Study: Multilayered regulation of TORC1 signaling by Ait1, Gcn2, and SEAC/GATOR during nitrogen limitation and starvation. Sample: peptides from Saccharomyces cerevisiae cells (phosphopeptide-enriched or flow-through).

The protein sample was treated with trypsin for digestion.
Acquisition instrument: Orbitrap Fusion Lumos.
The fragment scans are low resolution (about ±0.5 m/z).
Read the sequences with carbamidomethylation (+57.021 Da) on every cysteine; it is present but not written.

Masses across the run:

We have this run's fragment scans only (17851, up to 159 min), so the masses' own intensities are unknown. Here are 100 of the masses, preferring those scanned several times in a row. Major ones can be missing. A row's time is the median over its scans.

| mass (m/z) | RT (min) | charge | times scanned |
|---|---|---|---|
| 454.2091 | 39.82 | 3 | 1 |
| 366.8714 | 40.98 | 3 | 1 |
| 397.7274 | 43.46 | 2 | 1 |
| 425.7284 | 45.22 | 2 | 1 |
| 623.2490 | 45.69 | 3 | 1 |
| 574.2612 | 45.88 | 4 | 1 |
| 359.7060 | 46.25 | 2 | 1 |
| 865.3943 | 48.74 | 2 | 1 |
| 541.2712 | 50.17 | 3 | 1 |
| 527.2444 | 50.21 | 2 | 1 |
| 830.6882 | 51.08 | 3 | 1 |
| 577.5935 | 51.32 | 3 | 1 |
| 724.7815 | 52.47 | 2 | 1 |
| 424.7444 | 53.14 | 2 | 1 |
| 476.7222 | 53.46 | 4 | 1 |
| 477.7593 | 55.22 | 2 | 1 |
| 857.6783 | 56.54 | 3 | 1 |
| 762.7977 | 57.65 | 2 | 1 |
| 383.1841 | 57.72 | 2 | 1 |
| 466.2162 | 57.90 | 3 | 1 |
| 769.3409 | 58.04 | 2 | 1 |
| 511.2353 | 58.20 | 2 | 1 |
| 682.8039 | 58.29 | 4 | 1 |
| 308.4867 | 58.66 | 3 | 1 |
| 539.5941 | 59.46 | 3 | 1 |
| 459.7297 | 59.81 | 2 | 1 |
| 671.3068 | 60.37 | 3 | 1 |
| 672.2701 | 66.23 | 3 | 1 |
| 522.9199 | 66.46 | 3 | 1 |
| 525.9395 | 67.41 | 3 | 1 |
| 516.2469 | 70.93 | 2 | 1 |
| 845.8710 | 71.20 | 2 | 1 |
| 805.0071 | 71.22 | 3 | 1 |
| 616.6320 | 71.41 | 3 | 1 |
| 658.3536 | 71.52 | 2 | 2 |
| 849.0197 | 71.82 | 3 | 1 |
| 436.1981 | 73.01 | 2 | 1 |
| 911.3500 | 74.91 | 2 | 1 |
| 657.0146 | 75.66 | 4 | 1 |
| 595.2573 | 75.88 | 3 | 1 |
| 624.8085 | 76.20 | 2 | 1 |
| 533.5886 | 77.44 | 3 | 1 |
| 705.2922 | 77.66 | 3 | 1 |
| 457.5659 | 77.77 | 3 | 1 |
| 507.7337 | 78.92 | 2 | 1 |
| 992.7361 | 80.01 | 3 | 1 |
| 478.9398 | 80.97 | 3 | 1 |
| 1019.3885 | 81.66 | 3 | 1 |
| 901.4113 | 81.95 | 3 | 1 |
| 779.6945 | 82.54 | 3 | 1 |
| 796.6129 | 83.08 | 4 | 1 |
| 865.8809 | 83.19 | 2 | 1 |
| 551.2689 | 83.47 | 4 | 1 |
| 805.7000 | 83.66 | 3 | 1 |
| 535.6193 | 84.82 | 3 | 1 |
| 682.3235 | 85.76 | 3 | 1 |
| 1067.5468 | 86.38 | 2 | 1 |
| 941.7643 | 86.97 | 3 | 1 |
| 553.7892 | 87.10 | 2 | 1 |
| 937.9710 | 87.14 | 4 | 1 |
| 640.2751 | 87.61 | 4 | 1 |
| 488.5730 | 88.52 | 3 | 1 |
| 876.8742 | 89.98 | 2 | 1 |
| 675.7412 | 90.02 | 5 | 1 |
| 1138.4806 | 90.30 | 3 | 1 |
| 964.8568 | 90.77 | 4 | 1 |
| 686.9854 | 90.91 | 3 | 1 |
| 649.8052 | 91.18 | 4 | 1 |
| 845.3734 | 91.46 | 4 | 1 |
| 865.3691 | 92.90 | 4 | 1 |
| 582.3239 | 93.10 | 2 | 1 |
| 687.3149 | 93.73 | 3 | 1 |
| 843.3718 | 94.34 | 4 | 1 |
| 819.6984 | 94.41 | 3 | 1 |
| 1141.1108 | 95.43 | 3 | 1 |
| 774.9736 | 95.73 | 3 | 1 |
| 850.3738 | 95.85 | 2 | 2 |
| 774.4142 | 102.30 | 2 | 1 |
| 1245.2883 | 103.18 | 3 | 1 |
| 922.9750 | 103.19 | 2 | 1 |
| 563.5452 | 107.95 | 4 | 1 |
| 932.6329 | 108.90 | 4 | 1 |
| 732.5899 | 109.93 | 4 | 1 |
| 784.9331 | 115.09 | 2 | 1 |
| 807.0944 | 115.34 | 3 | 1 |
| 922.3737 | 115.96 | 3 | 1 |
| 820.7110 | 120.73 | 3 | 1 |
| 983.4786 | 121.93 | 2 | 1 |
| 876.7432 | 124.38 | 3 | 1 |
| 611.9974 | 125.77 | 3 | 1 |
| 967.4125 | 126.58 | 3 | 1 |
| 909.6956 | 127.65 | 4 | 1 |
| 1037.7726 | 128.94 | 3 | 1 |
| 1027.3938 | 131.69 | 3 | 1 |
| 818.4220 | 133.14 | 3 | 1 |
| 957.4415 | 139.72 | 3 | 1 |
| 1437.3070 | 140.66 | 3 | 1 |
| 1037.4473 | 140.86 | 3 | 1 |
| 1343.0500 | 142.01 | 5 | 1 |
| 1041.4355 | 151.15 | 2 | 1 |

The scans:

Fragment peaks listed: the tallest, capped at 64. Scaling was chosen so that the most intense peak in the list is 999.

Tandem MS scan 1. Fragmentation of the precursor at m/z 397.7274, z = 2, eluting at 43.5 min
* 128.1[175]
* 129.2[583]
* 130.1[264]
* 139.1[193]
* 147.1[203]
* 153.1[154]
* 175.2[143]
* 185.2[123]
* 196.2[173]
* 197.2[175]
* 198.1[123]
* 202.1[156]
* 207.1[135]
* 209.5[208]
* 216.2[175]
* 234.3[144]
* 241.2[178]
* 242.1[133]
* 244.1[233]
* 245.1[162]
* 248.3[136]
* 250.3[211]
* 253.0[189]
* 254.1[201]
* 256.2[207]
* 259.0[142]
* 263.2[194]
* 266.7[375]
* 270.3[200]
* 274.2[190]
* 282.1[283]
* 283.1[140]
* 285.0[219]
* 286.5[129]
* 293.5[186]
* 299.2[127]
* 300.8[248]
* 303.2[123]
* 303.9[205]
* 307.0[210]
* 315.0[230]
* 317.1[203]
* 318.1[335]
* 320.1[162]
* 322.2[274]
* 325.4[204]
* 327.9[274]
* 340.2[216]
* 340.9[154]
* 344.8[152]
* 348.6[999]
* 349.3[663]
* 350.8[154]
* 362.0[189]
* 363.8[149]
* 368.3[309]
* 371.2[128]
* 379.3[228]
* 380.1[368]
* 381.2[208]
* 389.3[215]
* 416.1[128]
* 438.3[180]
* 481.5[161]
What each peak is:
| m/z | ion |
|---|---|
| 349.3 | y(3) |
| 129.2 | y(1)-H2O |
| 282.1 | b(3)-NH3 |
| 147.1 | y(1) |
| 299.2 | b(3) |
Best candidate: KLGFSDK
Assignment confidence: weak, 60%

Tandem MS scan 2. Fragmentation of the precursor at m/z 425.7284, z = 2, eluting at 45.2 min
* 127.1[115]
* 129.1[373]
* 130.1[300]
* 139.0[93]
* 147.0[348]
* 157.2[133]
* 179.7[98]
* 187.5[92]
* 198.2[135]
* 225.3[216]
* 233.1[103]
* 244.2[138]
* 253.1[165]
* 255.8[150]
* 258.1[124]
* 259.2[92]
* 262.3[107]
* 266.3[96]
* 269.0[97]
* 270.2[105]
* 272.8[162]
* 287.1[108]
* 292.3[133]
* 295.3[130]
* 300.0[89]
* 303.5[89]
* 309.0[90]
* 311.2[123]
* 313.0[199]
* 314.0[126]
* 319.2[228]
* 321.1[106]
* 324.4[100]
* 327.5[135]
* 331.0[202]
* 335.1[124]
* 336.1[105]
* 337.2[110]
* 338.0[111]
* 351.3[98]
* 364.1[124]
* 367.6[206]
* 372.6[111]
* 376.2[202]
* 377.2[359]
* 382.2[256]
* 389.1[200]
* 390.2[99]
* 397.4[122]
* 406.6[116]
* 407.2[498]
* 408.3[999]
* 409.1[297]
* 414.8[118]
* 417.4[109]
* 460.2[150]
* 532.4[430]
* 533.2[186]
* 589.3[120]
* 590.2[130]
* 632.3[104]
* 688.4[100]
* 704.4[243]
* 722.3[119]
What each peak is:
| m/z | ion |
|---|---|
| 532.4 | b(4) |
| 129.1 | a(1) |
| 147.0 | y(1) |
| 704.4 | b(6) |
| 319.2 | y(3) |
| 589.3 | b(5) |
| 262.3 | y(2) |
| 270.2 | b(2) |
Best candidate: RIFDGDK
Assignment confidence: strong, 95%

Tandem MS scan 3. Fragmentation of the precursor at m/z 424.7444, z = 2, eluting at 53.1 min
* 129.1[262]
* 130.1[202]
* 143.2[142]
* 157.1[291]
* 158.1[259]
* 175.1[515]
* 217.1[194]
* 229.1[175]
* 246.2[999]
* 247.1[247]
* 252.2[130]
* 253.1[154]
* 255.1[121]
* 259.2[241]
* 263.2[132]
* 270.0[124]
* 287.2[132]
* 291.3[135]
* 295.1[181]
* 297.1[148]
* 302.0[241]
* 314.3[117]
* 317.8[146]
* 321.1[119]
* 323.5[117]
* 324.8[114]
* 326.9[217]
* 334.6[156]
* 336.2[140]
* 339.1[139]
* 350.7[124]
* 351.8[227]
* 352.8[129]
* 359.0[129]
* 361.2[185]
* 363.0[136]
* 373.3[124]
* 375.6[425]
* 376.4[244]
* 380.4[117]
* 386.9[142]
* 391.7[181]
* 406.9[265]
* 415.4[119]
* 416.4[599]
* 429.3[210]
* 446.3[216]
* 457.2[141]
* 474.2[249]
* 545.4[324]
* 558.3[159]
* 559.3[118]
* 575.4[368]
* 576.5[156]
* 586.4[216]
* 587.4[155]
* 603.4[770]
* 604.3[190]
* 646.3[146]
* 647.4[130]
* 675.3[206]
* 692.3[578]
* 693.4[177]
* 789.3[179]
What each peak is:
| m/z | ion |
|---|---|
| 246.2 | y(2) |
| 603.4 | b(5) |
| 692.3 | y(6) |
| 175.1 | y(1) |
| 545.4 | y(5) |
| 157.1 | y(1)-H2O |
| 129.1 | a(1) |
| 474.2 | b(4) |
| 586.4 | b(5)-NH3 |
| 604.3 | b(5) iso1 |
| 361.2 | b(3) |
| 693.4 | y(6) iso1 |
| 457.2 | b(4)-NH3 |
| 287.2 | b(2)-NH3 |
Best candidate: RFGIEAR
Assignment confidence: strong, 95%

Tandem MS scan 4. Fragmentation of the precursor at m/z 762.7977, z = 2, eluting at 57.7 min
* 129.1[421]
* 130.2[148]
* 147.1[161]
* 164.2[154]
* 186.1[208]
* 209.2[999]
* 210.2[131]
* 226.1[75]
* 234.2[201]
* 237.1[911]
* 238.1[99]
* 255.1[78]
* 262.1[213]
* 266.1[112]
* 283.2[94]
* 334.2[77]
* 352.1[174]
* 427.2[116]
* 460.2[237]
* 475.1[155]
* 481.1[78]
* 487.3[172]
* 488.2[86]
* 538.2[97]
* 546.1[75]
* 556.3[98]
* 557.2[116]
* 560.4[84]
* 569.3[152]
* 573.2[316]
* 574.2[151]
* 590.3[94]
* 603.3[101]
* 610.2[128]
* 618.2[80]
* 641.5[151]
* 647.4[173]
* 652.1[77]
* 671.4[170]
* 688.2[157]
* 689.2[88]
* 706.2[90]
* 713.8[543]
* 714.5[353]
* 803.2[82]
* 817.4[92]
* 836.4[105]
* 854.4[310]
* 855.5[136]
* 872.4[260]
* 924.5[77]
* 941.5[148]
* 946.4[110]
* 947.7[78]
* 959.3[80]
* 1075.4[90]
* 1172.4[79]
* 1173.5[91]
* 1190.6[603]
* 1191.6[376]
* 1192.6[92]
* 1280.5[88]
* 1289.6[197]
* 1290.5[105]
What each peak is:
| m/z | ion |
|---|---|
| 209.2 | a(2) |
| 237.1 | b(2) |
| 1190.6 | y(10)-H3PO4 |
| 713.8 | prec-H3PO4++ |
| 129.1 | y(1)-H2O |
| 1191.6 | y(10)-H3PO4 iso1 |
| 573.2 | y(5)-H3PO4 |
| 854.4 | b(7) |
| 460.2 | y(4)-H3PO4 |
| 262.1 | y(2) |
| 1289.6 | y(11)-H3PO4 |
| 352.1 | b(3) |
| 671.4 | y(5) |
| 147.1 | y(1) |
| 574.2 | y(5)-H3PO4 iso1 |
| 855.5 | b(7) iso1 |
| 610.2 | b(5) |
| 946.4 | y(8)-H3PO4 |
| 836.4 | b(7)-H2O |
| 1290.5 | y(11)-H3PO4 iso1 |
| 538.2 | y(9)-H3PO4++ |
| 817.4 | y(7)-H3PO4 |
| 1173.5 | y(9) |
| 1075.4 | y(9)-H3PO4 |
| 1280.5 | b(11)-H3PO4 |
| 481.1 | b(4) |
| 334.2 | b(3)-H2O |
Best candidate: HVDEEEDLS[Phospho]EDK
Assignment confidence: very strong, 99%

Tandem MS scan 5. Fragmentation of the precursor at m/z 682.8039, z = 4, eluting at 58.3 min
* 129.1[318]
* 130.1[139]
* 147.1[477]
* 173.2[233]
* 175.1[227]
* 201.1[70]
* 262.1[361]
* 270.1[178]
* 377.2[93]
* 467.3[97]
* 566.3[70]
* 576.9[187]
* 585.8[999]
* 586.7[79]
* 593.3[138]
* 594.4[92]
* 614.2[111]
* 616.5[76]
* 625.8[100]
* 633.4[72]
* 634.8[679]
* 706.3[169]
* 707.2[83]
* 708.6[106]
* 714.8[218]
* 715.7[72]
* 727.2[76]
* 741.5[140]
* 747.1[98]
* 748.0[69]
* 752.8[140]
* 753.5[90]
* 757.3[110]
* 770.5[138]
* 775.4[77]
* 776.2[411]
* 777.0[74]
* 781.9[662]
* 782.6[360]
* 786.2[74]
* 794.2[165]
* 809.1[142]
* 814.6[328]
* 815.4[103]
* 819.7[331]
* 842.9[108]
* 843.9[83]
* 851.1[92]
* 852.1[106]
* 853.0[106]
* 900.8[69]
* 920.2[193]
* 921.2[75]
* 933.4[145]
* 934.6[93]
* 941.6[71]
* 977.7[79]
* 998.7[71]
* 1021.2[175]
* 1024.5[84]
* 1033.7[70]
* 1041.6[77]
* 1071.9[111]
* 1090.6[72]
What each peak is:
| m/z | ion |
|---|---|
| 634.8 | b(13)-H2O++ |
| 781.9 | y(22)-H3PO4+++ |
| 147.1 | y(1) |
| 262.1 | y(2) |
| 814.6 | y(14)++ or y(22)+++ |
| 129.1 | y(1)-H2O |
| 175.1 | b(2) |
| 920.2 | y(17)-H3PO4++ |
| 270.1 | b(3)-H2O |
| 1021.2 | y(19)-H3PO4++ |
| 706.3 | y(6) |
| 933.4 | y(8) |
| 593.3 | y(5) |
| 757.3 | b(15)++ |
| 842.9 | y(15)++ |
| 852.1 | y(23)+++ |
| 467.3 | y(8)++ |
| 377.2 | y(3) |
| 934.6 | y(8) iso1 |
| 707.2 | y(6) iso1 |
| 977.7 | y(18)-H3PO4++ |
| 775.4 | b(8)-NH3 |
Best candidate: SSISNTSDHDGANRAS[Phospho]DVKISEDDK
Assignment confidence: very strong, 98%

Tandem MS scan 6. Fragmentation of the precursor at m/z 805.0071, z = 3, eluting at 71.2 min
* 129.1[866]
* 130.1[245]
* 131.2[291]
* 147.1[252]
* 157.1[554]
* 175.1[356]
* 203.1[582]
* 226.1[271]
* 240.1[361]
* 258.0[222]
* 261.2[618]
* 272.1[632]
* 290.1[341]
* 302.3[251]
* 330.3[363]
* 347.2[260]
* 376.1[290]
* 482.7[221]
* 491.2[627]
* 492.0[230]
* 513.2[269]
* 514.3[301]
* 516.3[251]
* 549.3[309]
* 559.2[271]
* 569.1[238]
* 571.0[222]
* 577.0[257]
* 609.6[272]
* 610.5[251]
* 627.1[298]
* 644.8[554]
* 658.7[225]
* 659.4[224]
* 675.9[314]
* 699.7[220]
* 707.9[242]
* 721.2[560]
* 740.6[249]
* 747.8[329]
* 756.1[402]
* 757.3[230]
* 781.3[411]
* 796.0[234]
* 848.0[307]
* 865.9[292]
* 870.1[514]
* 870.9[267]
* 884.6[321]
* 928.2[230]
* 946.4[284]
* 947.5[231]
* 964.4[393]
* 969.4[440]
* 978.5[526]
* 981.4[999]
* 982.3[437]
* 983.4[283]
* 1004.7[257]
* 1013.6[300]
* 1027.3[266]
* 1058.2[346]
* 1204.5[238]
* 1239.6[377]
What each peak is:
| m/z | ion |
|---|---|
| 981.4 | y(8) |
| 129.1 | y(1)-H2O |
| 272.1 | b(3)-H2O |
| 491.2 | y(8)++ |
| 261.2 | y(2) |
| 203.1 | b(2) |
| 870.1 | y(14)++ |
| 982.3 | y(8) iso1 |
| 1239.6 | y(10) |
| 175.1 | a(2) |
| 290.1 | b(3) |
| 1013.6 | y(17)-H3PO4++ |
| 131.2 | y(2)++ |
| 376.1 | y(3) |
| 513.2 | y(4) |
| 1027.3 | y(16)++ |
| 147.1 | y(1) |
| 707.9 | b(12)-H2O++ |
Best candidate: SDSAS[Phospho]FLEEKEEPQENHDNK
Assignment confidence: strong, 85%
Could also be: SDS[Phospho]ASFLEEKEEPQENHDNK (very weak, 10%)
Too few site-determining ions to place the modification firmly.

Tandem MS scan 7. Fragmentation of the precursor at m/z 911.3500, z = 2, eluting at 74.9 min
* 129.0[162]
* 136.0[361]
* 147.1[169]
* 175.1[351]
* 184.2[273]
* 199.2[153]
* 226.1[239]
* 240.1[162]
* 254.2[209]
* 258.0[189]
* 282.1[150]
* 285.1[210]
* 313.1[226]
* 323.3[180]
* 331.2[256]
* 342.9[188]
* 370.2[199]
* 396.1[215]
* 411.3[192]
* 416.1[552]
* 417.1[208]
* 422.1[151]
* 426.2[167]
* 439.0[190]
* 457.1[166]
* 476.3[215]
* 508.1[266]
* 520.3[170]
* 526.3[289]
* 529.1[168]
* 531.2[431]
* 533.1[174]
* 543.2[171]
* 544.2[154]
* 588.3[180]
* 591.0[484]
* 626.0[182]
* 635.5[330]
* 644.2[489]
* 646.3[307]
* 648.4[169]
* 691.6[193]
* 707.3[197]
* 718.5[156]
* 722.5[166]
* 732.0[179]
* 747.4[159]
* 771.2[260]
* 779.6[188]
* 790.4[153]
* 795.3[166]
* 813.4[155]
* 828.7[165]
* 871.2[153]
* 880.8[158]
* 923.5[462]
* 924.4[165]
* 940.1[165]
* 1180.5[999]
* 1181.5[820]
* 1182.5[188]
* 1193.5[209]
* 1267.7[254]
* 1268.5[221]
What each peak is:
| m/z | ion |
|---|---|
| 1180.5 | y(9) |
| 1181.5 | y(9) iso1 |
| 416.1 | y(3) |
| 591.0 | y(9)++ |
| 923.5 | y(7) |
| 531.2 | y(4) |
| 136.0 | imm. Y |
| 175.1 | y(1) |
| 646.3 | y(5) |
| 184.2 | b(2)-H3PO4 |
| 1267.7 | y(10) |
| 313.1 | b(3)-H3PO4 |
| 1268.5 | y(10) iso1 |
| 254.2 | a(2) |
| 1193.5 | b(11)-H3PO4 |
| 417.1 | y(3) iso1 |
| 370.2 | b(4)-H3PO4 |
| 457.1 | b(5)-H3PO4 |
| 924.4 | y(7) iso1 |
| 282.1 | b(2) |
Best candidate: NS[Phospho]EGSSPCYNDDQIR
Assignment confidence: moderate, 70%
Could also be: NSEGS[Phospho]SPCYNDDQIR (very weak, 15%); NSEGSS[Phospho]PCYNDDQIR (very weak, 10%)
Too few site-determining ions to place the modification firmly.

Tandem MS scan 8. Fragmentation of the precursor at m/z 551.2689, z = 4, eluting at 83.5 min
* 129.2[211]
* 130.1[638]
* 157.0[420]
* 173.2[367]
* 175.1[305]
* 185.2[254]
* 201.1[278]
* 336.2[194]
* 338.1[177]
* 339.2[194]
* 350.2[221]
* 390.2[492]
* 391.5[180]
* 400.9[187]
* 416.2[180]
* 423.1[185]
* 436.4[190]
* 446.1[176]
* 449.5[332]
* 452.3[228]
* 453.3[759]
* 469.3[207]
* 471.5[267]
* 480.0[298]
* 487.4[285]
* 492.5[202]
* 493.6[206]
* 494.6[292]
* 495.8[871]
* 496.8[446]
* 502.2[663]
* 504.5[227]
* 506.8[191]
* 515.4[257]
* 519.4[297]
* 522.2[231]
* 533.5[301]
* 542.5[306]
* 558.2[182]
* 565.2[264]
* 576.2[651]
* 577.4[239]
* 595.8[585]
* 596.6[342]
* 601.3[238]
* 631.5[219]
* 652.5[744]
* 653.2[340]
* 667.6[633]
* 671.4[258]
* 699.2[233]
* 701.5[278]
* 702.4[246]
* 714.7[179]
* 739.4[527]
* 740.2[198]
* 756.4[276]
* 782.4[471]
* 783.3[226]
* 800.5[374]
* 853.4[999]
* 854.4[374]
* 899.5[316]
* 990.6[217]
What each peak is:
| m/z | ion |
|---|---|
| 853.4 | y(8) |
| 495.8 | y(9)++ |
| 652.5 | y(12)++ |
| 576.2 | y(6) |
| 667.6 | y(18)+++ |
| 595.8 | y(11)++ |
| 739.4 | y(7) |
| 390.2 | y(4) |
| 782.4 | b(7)-H2O |
| 157.0 | y(1)-H2O |
| 854.4 | y(8) iso1 |
| 800.5 | b(7) |
| 653.2 | b(18)+++ |
| 899.5 | b(8) |
| 542.5 | b(10)++ |
| 175.1 | y(1) or a(2) |
| 671.4 | a(6) |
| 185.2 | b(2)-H2O |
| 577.4 | y(6) iso1 |
| 699.2 | b(6) |
| 350.2 | b(6)++ |
| 990.6 | y(9) |
| 740.2 | y(7) iso1 |
| 506.8 | b(9)++ |
| 400.9 | b(7)++ |
| 416.2 | b(4) |
Best candidate: SDGRPWTVIAEHNYGEGSAR
Assignment confidence: very strong, 99%

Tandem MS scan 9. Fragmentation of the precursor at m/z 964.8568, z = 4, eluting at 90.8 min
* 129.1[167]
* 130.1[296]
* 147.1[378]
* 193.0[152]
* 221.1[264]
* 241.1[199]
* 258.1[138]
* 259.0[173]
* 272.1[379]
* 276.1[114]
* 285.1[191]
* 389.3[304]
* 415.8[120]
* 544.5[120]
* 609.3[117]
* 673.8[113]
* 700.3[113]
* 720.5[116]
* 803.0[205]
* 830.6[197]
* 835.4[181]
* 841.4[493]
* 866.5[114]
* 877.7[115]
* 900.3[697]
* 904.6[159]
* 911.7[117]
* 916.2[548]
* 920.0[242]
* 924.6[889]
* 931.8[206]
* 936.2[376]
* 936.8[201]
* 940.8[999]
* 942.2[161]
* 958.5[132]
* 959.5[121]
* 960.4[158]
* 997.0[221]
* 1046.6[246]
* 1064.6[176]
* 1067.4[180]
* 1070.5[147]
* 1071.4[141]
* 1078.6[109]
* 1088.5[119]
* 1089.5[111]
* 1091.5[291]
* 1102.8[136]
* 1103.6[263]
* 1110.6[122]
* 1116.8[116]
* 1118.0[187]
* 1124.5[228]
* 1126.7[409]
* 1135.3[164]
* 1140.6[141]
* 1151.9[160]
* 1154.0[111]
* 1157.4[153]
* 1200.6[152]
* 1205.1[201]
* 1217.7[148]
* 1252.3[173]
What each peak is:
| m/z | ion |
|---|---|
| 940.8 | prec-H3PO4++++ |
| 841.4 | y(20)+++ |
| 1126.7 | b(18)++ |
| 147.1 | y(1) |
| 389.3 | y(3) |
| 130.1 | y(1)-NH3 |
| 931.8 | y(15)++ |
| 803.0 | y(13)++ or y(19)+++ |
| 830.6 | y(7) |
| 285.1 | b(2) |
| 1118.0 | b(18)-H2O++ |
| 259.0 | y(2)-NH3 |
| 129.1 | y(1)-H2O |
| 960.4 | prec-H2O++++ |
| 1200.6 | y(10)-NH3 |
| 1217.7 | y(10) |
| 1070.5 | y(9)-H2O |
| 258.1 | y(2)-H2O |
| 415.8 | y(7)++ |
| 1088.5 | y(9) |
| 609.3 | y(10)++ |
| 276.1 | y(2) |
| 673.8 | y(11)++ |
Best candidate: HM[Oxidation]S[Phospho]GDEDES[Phospho]GDDREEEEEEEEEEEGRLDLEK
Assignment confidence: very strong, 98%

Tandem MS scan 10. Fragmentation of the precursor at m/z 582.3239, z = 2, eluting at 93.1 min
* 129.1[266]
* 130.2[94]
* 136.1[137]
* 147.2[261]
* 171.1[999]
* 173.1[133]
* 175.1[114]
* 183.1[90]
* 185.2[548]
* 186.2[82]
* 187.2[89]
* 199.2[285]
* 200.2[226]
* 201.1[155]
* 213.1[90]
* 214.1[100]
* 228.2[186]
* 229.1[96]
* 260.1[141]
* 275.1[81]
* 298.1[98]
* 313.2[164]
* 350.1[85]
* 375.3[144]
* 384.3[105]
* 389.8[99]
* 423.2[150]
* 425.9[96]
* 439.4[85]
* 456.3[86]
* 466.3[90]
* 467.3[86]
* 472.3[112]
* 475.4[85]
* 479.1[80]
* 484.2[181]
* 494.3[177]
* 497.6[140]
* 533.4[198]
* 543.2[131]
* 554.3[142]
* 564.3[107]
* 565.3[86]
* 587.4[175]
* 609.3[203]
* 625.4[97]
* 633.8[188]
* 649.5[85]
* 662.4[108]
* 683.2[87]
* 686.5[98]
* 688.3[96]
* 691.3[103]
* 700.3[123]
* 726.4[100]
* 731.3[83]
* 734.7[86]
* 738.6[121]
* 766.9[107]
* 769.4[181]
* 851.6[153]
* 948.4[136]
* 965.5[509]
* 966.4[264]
What each peak is:
| m/z | ion |
|---|---|
| 171.1 | a(2) |
| 965.5 | y(8) |
| 199.2 | b(2) |
| 129.1 | y(1)-H2O |
| 966.4 | y(8) iso1 |
| 147.2 | y(1) |
| 609.3 | y(5) |
| 494.3 | y(4) |
| 313.2 | b(3) |
| 851.6 | y(7) |
| 423.2 | y(3) |
| 260.1 | y(2) |
| 136.1 | imm. Y |
Best candidate: VVNLEDAYIK
Assignment confidence: very strong, 99%

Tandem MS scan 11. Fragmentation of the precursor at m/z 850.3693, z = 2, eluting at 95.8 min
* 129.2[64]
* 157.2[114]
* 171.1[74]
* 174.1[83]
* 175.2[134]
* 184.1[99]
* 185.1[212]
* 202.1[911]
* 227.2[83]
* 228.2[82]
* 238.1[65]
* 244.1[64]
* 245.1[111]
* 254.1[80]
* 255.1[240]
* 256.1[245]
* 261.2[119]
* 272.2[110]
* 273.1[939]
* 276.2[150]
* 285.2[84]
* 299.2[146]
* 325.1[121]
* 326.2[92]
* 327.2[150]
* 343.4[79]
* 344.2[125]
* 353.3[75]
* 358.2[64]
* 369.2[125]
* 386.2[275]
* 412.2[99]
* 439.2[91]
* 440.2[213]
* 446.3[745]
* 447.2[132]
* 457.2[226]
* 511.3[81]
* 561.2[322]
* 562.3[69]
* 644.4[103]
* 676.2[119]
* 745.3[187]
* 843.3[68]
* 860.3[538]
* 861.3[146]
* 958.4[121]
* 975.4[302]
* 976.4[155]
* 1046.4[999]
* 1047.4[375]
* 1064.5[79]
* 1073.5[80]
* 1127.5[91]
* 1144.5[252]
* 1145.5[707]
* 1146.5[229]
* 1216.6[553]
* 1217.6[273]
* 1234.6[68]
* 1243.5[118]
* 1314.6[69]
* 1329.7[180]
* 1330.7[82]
What each peak is:
| m/z | ion |
|---|---|
| 1046.4 | y(10)-H3PO4 |
| 273.1 | b(3) |
| 202.1 | b(2) |
| 446.3 | y(4) |
| 1145.5 | y(11)-H3PO4 |
| 1216.6 | y(12)-H3PO4 |
| 860.3 | y(8)-H3PO4 |
| 1047.4 | y(10)-H3PO4 iso1 |
| 561.2 | y(5) |
| 975.4 | y(9)-H3PO4 |
| 386.2 | b(4) |
| 1217.6 | y(12)-H3PO4 iso1 |
| 1144.5 | y(10) |
| 256.1 | b(3)-NH3 |
| 255.1 | b(3)-H2O |
| 1146.5 | y(11)-H3PO4 iso1 |
| 457.2 | b(5) |
| 440.2 | b(5)-NH3 |
| 185.1 | b(2)-NH3 |
| 745.3 | y(7)-H3PO4 |
| 1329.7 | y(13)-H3PO4 |
| 976.4 | y(9)-H3PO4 iso1 |
| 276.2 | y(2) |
| 861.3 | y(8)-H3PO4 iso1 |
| 175.2 | y(1) |
| 447.2 | y(4) iso1 |
| 369.2 | b(4)-NH3 |
| 958.4 | y(8) |
| 1243.5 | y(11) |
| 157.2 | y(1)-H2O |
| 245.1 | a(3) |
| 184.1 | b(2)-H2O |
| 439.2 | b(5)-H2O |
| 174.1 | a(2) |
| 1330.7 | y(13)-H3PO4 iso1 |
| 1073.5 | y(9) |
| 1314.6 | y(12) |
| 562.3 | y(5) iso1 |
| 843.3 | y(7) |
| 358.2 | a(4) |
Best candidate: NSALAVADDS[Phospho]DDGITR
Assignment confidence: very strong, 99%

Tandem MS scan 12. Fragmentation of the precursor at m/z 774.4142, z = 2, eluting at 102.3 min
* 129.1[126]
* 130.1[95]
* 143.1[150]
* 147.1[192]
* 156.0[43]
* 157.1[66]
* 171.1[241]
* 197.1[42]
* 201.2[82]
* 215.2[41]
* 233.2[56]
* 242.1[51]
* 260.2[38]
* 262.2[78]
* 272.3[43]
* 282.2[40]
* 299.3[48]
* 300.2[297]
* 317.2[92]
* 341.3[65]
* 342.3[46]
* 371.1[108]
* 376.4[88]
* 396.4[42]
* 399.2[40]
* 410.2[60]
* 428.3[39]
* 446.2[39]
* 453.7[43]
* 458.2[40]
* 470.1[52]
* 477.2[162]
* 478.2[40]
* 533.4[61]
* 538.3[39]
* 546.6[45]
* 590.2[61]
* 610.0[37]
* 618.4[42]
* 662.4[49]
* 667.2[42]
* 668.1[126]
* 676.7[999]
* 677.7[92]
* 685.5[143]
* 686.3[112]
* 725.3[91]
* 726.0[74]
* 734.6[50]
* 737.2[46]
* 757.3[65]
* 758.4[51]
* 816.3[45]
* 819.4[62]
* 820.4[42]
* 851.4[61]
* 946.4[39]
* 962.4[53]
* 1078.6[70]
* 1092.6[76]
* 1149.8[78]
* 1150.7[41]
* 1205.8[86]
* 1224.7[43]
What each peak is:
| m/z | ion |
|---|---|
| 300.2 | b(3) |
| 171.1 | b(2) |
| 147.1 | y(1) |
| 477.2 | y(4) |
| 143.1 | a(2) |
| 129.1 | y(1)-H2O |
| 371.1 | a(4) |
| 725.3 | y(13)++ |
| 376.4 | y(3) |
| 262.2 | y(2) |
| 1149.8 | y(10) |
| 1078.6 | y(9) |
| 590.2 | y(5) |
| 851.4 | y(7) |
| 962.4 | y(8)-NH3 |
| 470.1 | b(5) |
| 272.3 | a(3) |
| 1150.7 | y(10) iso1 |
| 282.2 | b(3)-H2O |
| 399.2 | b(4) |
| 478.2 | y(4) iso1 |
Best candidate: VAEVAVQNFITNDK
Assignment confidence: very strong, 99%

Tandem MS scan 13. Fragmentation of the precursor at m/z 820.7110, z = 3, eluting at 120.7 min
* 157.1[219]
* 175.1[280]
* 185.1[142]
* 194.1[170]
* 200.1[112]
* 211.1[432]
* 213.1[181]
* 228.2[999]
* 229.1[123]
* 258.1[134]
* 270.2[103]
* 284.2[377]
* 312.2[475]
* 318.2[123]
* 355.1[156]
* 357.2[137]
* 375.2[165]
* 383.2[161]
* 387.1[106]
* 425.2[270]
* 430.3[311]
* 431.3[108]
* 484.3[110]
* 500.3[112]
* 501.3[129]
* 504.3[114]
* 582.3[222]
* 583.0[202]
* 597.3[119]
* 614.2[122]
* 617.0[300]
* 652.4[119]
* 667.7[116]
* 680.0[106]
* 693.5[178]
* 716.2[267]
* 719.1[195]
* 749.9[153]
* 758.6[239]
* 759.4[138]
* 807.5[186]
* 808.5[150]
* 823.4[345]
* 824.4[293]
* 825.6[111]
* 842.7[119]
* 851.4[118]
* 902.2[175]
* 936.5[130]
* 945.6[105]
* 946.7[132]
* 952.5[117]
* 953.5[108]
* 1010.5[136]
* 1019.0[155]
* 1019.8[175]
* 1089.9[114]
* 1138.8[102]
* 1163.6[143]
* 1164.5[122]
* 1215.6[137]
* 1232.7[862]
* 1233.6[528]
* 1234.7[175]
What each peak is:
| m/z | ion |
|---|---|
| 228.2 | b(2) |
| 1232.7 | y(11)-H3PO4 |
| 1233.6 | y(11)-H3PO4 iso1 |
| 312.2 | y(2) |
| 211.1 | b(2)-NH3 |
| 823.4 | y(7) |
| 617.0 | y(11)-H3PO4++ or y(10)++ |
| 175.1 | y(1) |
| 425.2 | y(3) |
| 716.2 | y(12)++ |
| 807.5 | y(14)-H3PO4++ |
| 213.1 | y(3)++ |
| 375.2 | b(3) |
| 357.2 | b(3)-H2O |
| 614.2 | b(11)++ |
| 652.4 | y(5) |
| 952.5 | y(8) |
| 200.1 | a(2) |
Best candidate: VQFSTSVLS[Phospho]TPS[Phospho]NEGNNLIHR
Assignment confidence: very weak, 30%
Could also be: VQFSTSVLS[Phospho]T[Phospho]PSNEGNNLIHR (very weak, 20%); VQFSTSVLST[Phospho]PS[Phospho]NEGNNLIHR (very weak, 10%); VQFSTS[Phospho]VLSTPS[Phospho]NEGNNLIHR (very weak, 10%)
Too few site-determining ions to place the modification firmly.

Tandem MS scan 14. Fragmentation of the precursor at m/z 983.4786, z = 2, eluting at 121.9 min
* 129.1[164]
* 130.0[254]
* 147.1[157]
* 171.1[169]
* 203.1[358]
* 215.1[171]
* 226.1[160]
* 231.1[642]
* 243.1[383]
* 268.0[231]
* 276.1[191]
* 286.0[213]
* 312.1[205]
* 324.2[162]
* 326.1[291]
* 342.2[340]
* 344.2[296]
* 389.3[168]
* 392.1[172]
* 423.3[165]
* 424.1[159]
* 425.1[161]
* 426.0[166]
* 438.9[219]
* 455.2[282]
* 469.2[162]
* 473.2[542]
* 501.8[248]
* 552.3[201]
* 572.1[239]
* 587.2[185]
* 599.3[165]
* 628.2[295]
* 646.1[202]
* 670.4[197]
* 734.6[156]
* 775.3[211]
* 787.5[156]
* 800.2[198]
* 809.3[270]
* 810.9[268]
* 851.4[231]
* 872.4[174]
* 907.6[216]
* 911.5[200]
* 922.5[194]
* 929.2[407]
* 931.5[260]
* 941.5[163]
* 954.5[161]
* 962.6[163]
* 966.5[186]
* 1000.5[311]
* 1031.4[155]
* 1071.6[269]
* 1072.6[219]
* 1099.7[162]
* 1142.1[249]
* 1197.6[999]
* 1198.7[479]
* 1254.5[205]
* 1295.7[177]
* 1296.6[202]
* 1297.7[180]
What each peak is:
| m/z | ion |
|---|---|
| 1197.6 | y(10)-H3PO4 |
| 231.1 | b(2) |
| 473.2 | b(4) |
| 203.1 | a(2) |
| 344.2 | b(3) |
| 326.1 | b(3)-H2O |
| 455.2 | b(4)-H2O |
| 130.0 | y(1)-NH3 |
| 572.1 | b(5) |
| 775.3 | y(6) |
| 1296.6 | y(11)-H3PO4 |
| 276.1 | y(2) |
| 1297.7 | y(11)-H3PO4 iso1 |
| 1295.7 | y(10) |
| 389.3 | y(3) |
| 129.1 | y(1)-H2O |
| 147.1 | y(1) |
Best candidate: TEIEVVPLT[Phospho]EEEQIEK
Assignment confidence: very strong, 99%

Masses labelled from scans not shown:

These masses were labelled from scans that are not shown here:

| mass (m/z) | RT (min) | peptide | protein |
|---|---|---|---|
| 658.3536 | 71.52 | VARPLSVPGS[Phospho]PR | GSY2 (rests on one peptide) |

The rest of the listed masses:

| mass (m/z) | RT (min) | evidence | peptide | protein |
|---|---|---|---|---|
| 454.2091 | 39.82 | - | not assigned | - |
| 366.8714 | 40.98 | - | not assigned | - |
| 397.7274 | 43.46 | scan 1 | KLGFSDK (uncertain) | CPA2, if the peptide is right |
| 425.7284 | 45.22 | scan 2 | RIFDGDK | ADE57 |
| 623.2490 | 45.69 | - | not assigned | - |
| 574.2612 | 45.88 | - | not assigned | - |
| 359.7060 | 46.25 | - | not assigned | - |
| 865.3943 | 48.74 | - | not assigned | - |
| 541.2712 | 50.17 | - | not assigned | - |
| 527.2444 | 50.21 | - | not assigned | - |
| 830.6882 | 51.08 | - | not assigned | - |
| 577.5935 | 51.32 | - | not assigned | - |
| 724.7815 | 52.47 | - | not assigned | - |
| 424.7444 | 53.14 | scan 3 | RFGIEAR | MET17 |
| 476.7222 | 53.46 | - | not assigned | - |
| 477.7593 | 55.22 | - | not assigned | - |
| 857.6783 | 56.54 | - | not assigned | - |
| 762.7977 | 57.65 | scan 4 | HVDEEEDLS[Phospho]EDK | NPL6 |
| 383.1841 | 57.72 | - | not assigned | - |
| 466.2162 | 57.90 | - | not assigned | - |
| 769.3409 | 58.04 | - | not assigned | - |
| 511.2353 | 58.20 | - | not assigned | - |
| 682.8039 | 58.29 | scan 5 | SSISNTSDHDGANRAS[Phospho]DVKISEDDK | YMR295C |
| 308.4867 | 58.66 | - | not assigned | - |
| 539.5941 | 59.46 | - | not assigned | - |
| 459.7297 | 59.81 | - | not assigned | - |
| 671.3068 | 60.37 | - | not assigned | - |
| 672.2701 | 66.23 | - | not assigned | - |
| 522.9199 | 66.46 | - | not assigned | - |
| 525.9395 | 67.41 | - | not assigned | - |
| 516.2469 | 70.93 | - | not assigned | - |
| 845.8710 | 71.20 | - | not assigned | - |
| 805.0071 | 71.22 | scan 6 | SDSAS[Phospho]FLEEKEEPQENHDNK (site uncertain) | HEK2 |
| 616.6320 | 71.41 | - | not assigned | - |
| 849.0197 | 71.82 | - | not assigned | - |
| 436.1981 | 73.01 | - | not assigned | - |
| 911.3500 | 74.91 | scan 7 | NS[Phospho]EGSSPCYNDDQIR (site uncertain) | ASK10 |
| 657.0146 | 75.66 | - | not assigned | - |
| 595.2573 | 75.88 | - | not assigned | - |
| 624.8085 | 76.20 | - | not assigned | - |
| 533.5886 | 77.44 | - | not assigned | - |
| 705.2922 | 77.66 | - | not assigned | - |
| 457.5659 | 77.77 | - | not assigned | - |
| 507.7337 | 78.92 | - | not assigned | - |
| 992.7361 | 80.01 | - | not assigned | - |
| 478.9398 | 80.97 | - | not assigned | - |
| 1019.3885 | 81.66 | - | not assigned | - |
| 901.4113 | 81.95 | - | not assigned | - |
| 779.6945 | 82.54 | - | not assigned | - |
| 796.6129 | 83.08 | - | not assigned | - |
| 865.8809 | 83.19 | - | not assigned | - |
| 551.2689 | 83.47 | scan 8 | SDGRPWTVIAEHNYGEGSAR | ACO2 |
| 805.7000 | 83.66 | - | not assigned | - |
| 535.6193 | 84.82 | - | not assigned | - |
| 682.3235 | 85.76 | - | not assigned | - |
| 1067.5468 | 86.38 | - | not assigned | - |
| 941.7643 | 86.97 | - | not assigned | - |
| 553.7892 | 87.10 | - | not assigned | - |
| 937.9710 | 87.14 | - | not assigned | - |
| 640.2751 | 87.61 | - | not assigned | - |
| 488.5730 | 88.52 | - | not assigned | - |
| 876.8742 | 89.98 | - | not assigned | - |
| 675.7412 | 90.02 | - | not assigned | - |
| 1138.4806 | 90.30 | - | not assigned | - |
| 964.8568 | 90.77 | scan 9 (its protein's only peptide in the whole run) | HM[Oxidation]S[Phospho]GDEDES[Phospho]GDDREEEEEEEEEEEGRLDLEK | EBP2 (rests on one peptide) |
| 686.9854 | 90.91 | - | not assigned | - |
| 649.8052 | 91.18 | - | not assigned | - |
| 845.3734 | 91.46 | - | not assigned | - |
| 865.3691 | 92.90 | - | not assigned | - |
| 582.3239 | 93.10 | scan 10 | VVNLEDAYIK | MET5 |
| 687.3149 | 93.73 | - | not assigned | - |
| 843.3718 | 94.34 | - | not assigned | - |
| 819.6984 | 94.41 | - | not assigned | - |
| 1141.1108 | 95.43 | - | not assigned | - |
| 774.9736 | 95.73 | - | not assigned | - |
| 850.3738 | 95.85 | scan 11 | NSALAVADDS[Phospho]DDGITR | PSH1 |
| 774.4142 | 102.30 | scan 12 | VAEVAVQNFITNDK | SUP45 |
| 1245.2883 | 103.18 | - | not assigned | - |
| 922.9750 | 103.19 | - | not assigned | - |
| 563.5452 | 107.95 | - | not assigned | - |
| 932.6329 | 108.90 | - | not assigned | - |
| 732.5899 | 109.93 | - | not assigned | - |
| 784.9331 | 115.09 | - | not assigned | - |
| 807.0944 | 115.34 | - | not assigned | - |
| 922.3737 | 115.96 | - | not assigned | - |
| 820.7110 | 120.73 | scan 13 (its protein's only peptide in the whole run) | VQFSTSVLS[Phospho]TPS[Phospho]NEGNNLIHR (only a guess) | MMP1, if the peptide is right (rests on one peptide) |
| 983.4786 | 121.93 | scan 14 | TEIEVVPLT[Phospho]EEEQIEK | SPB1 |
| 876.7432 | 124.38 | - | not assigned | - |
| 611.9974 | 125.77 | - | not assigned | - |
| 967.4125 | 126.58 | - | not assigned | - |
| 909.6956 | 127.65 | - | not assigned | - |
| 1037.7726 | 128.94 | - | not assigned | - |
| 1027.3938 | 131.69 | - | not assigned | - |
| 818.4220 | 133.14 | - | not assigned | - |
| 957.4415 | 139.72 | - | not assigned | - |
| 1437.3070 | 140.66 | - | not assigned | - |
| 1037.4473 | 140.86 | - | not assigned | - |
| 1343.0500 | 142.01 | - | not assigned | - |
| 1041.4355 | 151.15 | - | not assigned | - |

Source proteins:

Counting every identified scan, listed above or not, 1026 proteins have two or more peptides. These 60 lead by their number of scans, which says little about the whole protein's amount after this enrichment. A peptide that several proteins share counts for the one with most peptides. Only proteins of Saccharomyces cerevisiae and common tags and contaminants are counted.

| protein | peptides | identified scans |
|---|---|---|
| Eukaryotic translation initiation factor 5A-1 (HYP2, P23301) | 6 | 50 |
| Pyruvate kinase 1 (CDC19, P00549) | 22 | 35 |
| Elongation factor 3A (YEF3, P16521) | 23 | 32 |
| Phosphoglycerate kinase (PGK1, P00560) | 21 | 32 |
| Fructose-bisphosphate aldolase (FBA1, P14540) | 12 | 32 |
| 5-methyltetrahydropteroyltriglutamate--homocysteine methyltransferase (MET6, P05694) | 26 | 29 |
| Glyceraldehyde-3-phosphate dehydrogenase 3 (TDH3, P00359) | 19 | 29 |
| Enolase 2 (ENO2, P00925) | 19 | 28 |
| Pyruvate decarboxylase isozyme 1 (PDC1, P06169) | 17 | 28 |
| Heat shock protein SSA1 (SSA1, P10591) | 21 | 27 |
| Elongation factor 2 (EFT1, P32324) | 22 | 26 |
| Serine hydroxymethyltransferase, cytosolic (SHM2, P37291) | 17 | 26 |
| Transposon Ty1-DR6 Gag-Pol polyprotein (TY1B-DR6, P0C2I3) (or a close relative) | 13 | 26 |
| ATP-dependent RNA helicase DED1 (DED1, P06634) | 8 | 25 |
| Fatty acid synthase subunit alpha (FAS2, P19097) | 23 | 24 |
| Plasma membrane ATPase 1 (PMA1, P05030) | 15 | 24 |
| Stress protein DDR48 (DDR48, P18899) | 13 | 24 |
| Fatty acid synthase subunit beta (FAS1, P07149) | 23 | 23 |
| ATP-dependent molecular chaperone HSC82 (HSC82, P15108) | 21 | 23 |
| Hexokinase-2 (HXK2, P04807) | 9 | 23 |
| Acetyl-CoA carboxylase (ACC1, Q00955) | 17 | 22 |
| COPII coat assembly protein SEC16 (SEC16, P48415) | 13 | 21 |
| Protein ZEO1 (ZEO1, Q08245) | 14 | 20 |
| Import motor subunit, mitochondrial (SSC1, P0CS90) | 18 | 19 |
| Ammonium transporter MEP2 (MEP2, P41948) | 3 | 19 |
| ATP-dependent 6-phosphofructokinase subunit alpha (PFK1, P16861) | 17 | 18 |
| Ribosome-associated molecular chaperone SSB1 (SSB1, P11484) | 16 | 18 |
| ATP-dependent 6-phosphofructokinase subunit beta (PFK2, P16862) | 14 | 17 |
| BEM1-interacting protein 1 (BOI1, P38041) | 13 | 17 |
| Protein BMH1 (BMH1, P29311) | 8 | 17 |
| DNA-directed RNA polymerases I and III subunit RPAC2 (RPC19, P28000) | 2 | 17 |
| Small ribosomal subunit protein eS1B (RPS1B, P23248) | 16 | 16 |
| C-1-tetrahydrofolate synthase, cytoplasmic (ADE3, P07245) | 16 | 16 |
| Protein SCP160 (SCP160, P06105) | 16 | 16 |
| Alanine--tRNA ligase, mitochondrial (ALA1, P40825) | 15 | 16 |
| Magnesium-activated aldehyde dehydrogenase, cytosolic (ALD6, P54115) | 15 | 16 |
| Heat shock protein 60, mitochondrial (HSP60, P19882) | 14 | 16 |
| Small ribosomal subunit protein uS3 (RPS3, P05750) | 14 | 16 |
| Kelch repeat-containing protein 1 (KEL1, P38853) | 14 | 16 |
| Eisosome protein SEG1 (SEG1, Q04279) | 11 | 16 |
| Large ribosomal subunit protein uL3 (RPL3, P14126) | 11 | 16 |
| Eukaryotic initiation factor 4F subunit p150 (TIF4631, P39935) | 11 | 16 |
| Ribosome-associated complex subunit SSZ1 (SSZ1, P38788) | 10 | 16 |
| U3 small nucleolar RNA-associated protein 14 (UTP14, Q04500) | 8 | 16 |
| Protein SSD1 (SSD1, P24276) | 7 | 16 |
| Protein phosphatase type 2A regulatory subunit RTS3 (RTS3, P53289) | 6 | 16 |
| Multifunctional protein URA2 (URA2, P07259) | 14 | 15 |
| Large ribosomal subunit protein eL8B (RPL8B, P29453) | 13 | 15 |
| V-type proton ATPase subunit B (VMA2, P16140) | 13 | 15 |
| 3-isopropylmalate dehydratase (LEU1, P07264) | 11 | 15 |
| Actin-binding protein (ABP1, P15891) | 10 | 15 |
| Cruciform DNA-recognizing protein 1 (CRP1, P38845) | 9 | 15 |
| Glycine--tRNA ligase 1, mitochondrial (GRS1, P38088) | 14 | 14 |
| Histidine biosynthesis trifunctional protein (HIS4, P00815) | 14 | 14 |
| Elongation factor 1-alpha (TEF1, P02994) | 11 | 14 |
| Protein SPA2 (SPA2, P23201) | 11 | 14 |
| Large ribosomal subunit protein uL16 (RPL10, P41805) | 11 | 14 |
| RNA polymerase II degradation factor 1 (DEF1, P35732) | 9 | 14 |
| Uncharacterized protein YLR257W (YLR257W, Q06146) | 9 | 14 |
| Large ribosomal subunit protein uL10 (RPP0, P05317) | 9 | 14 |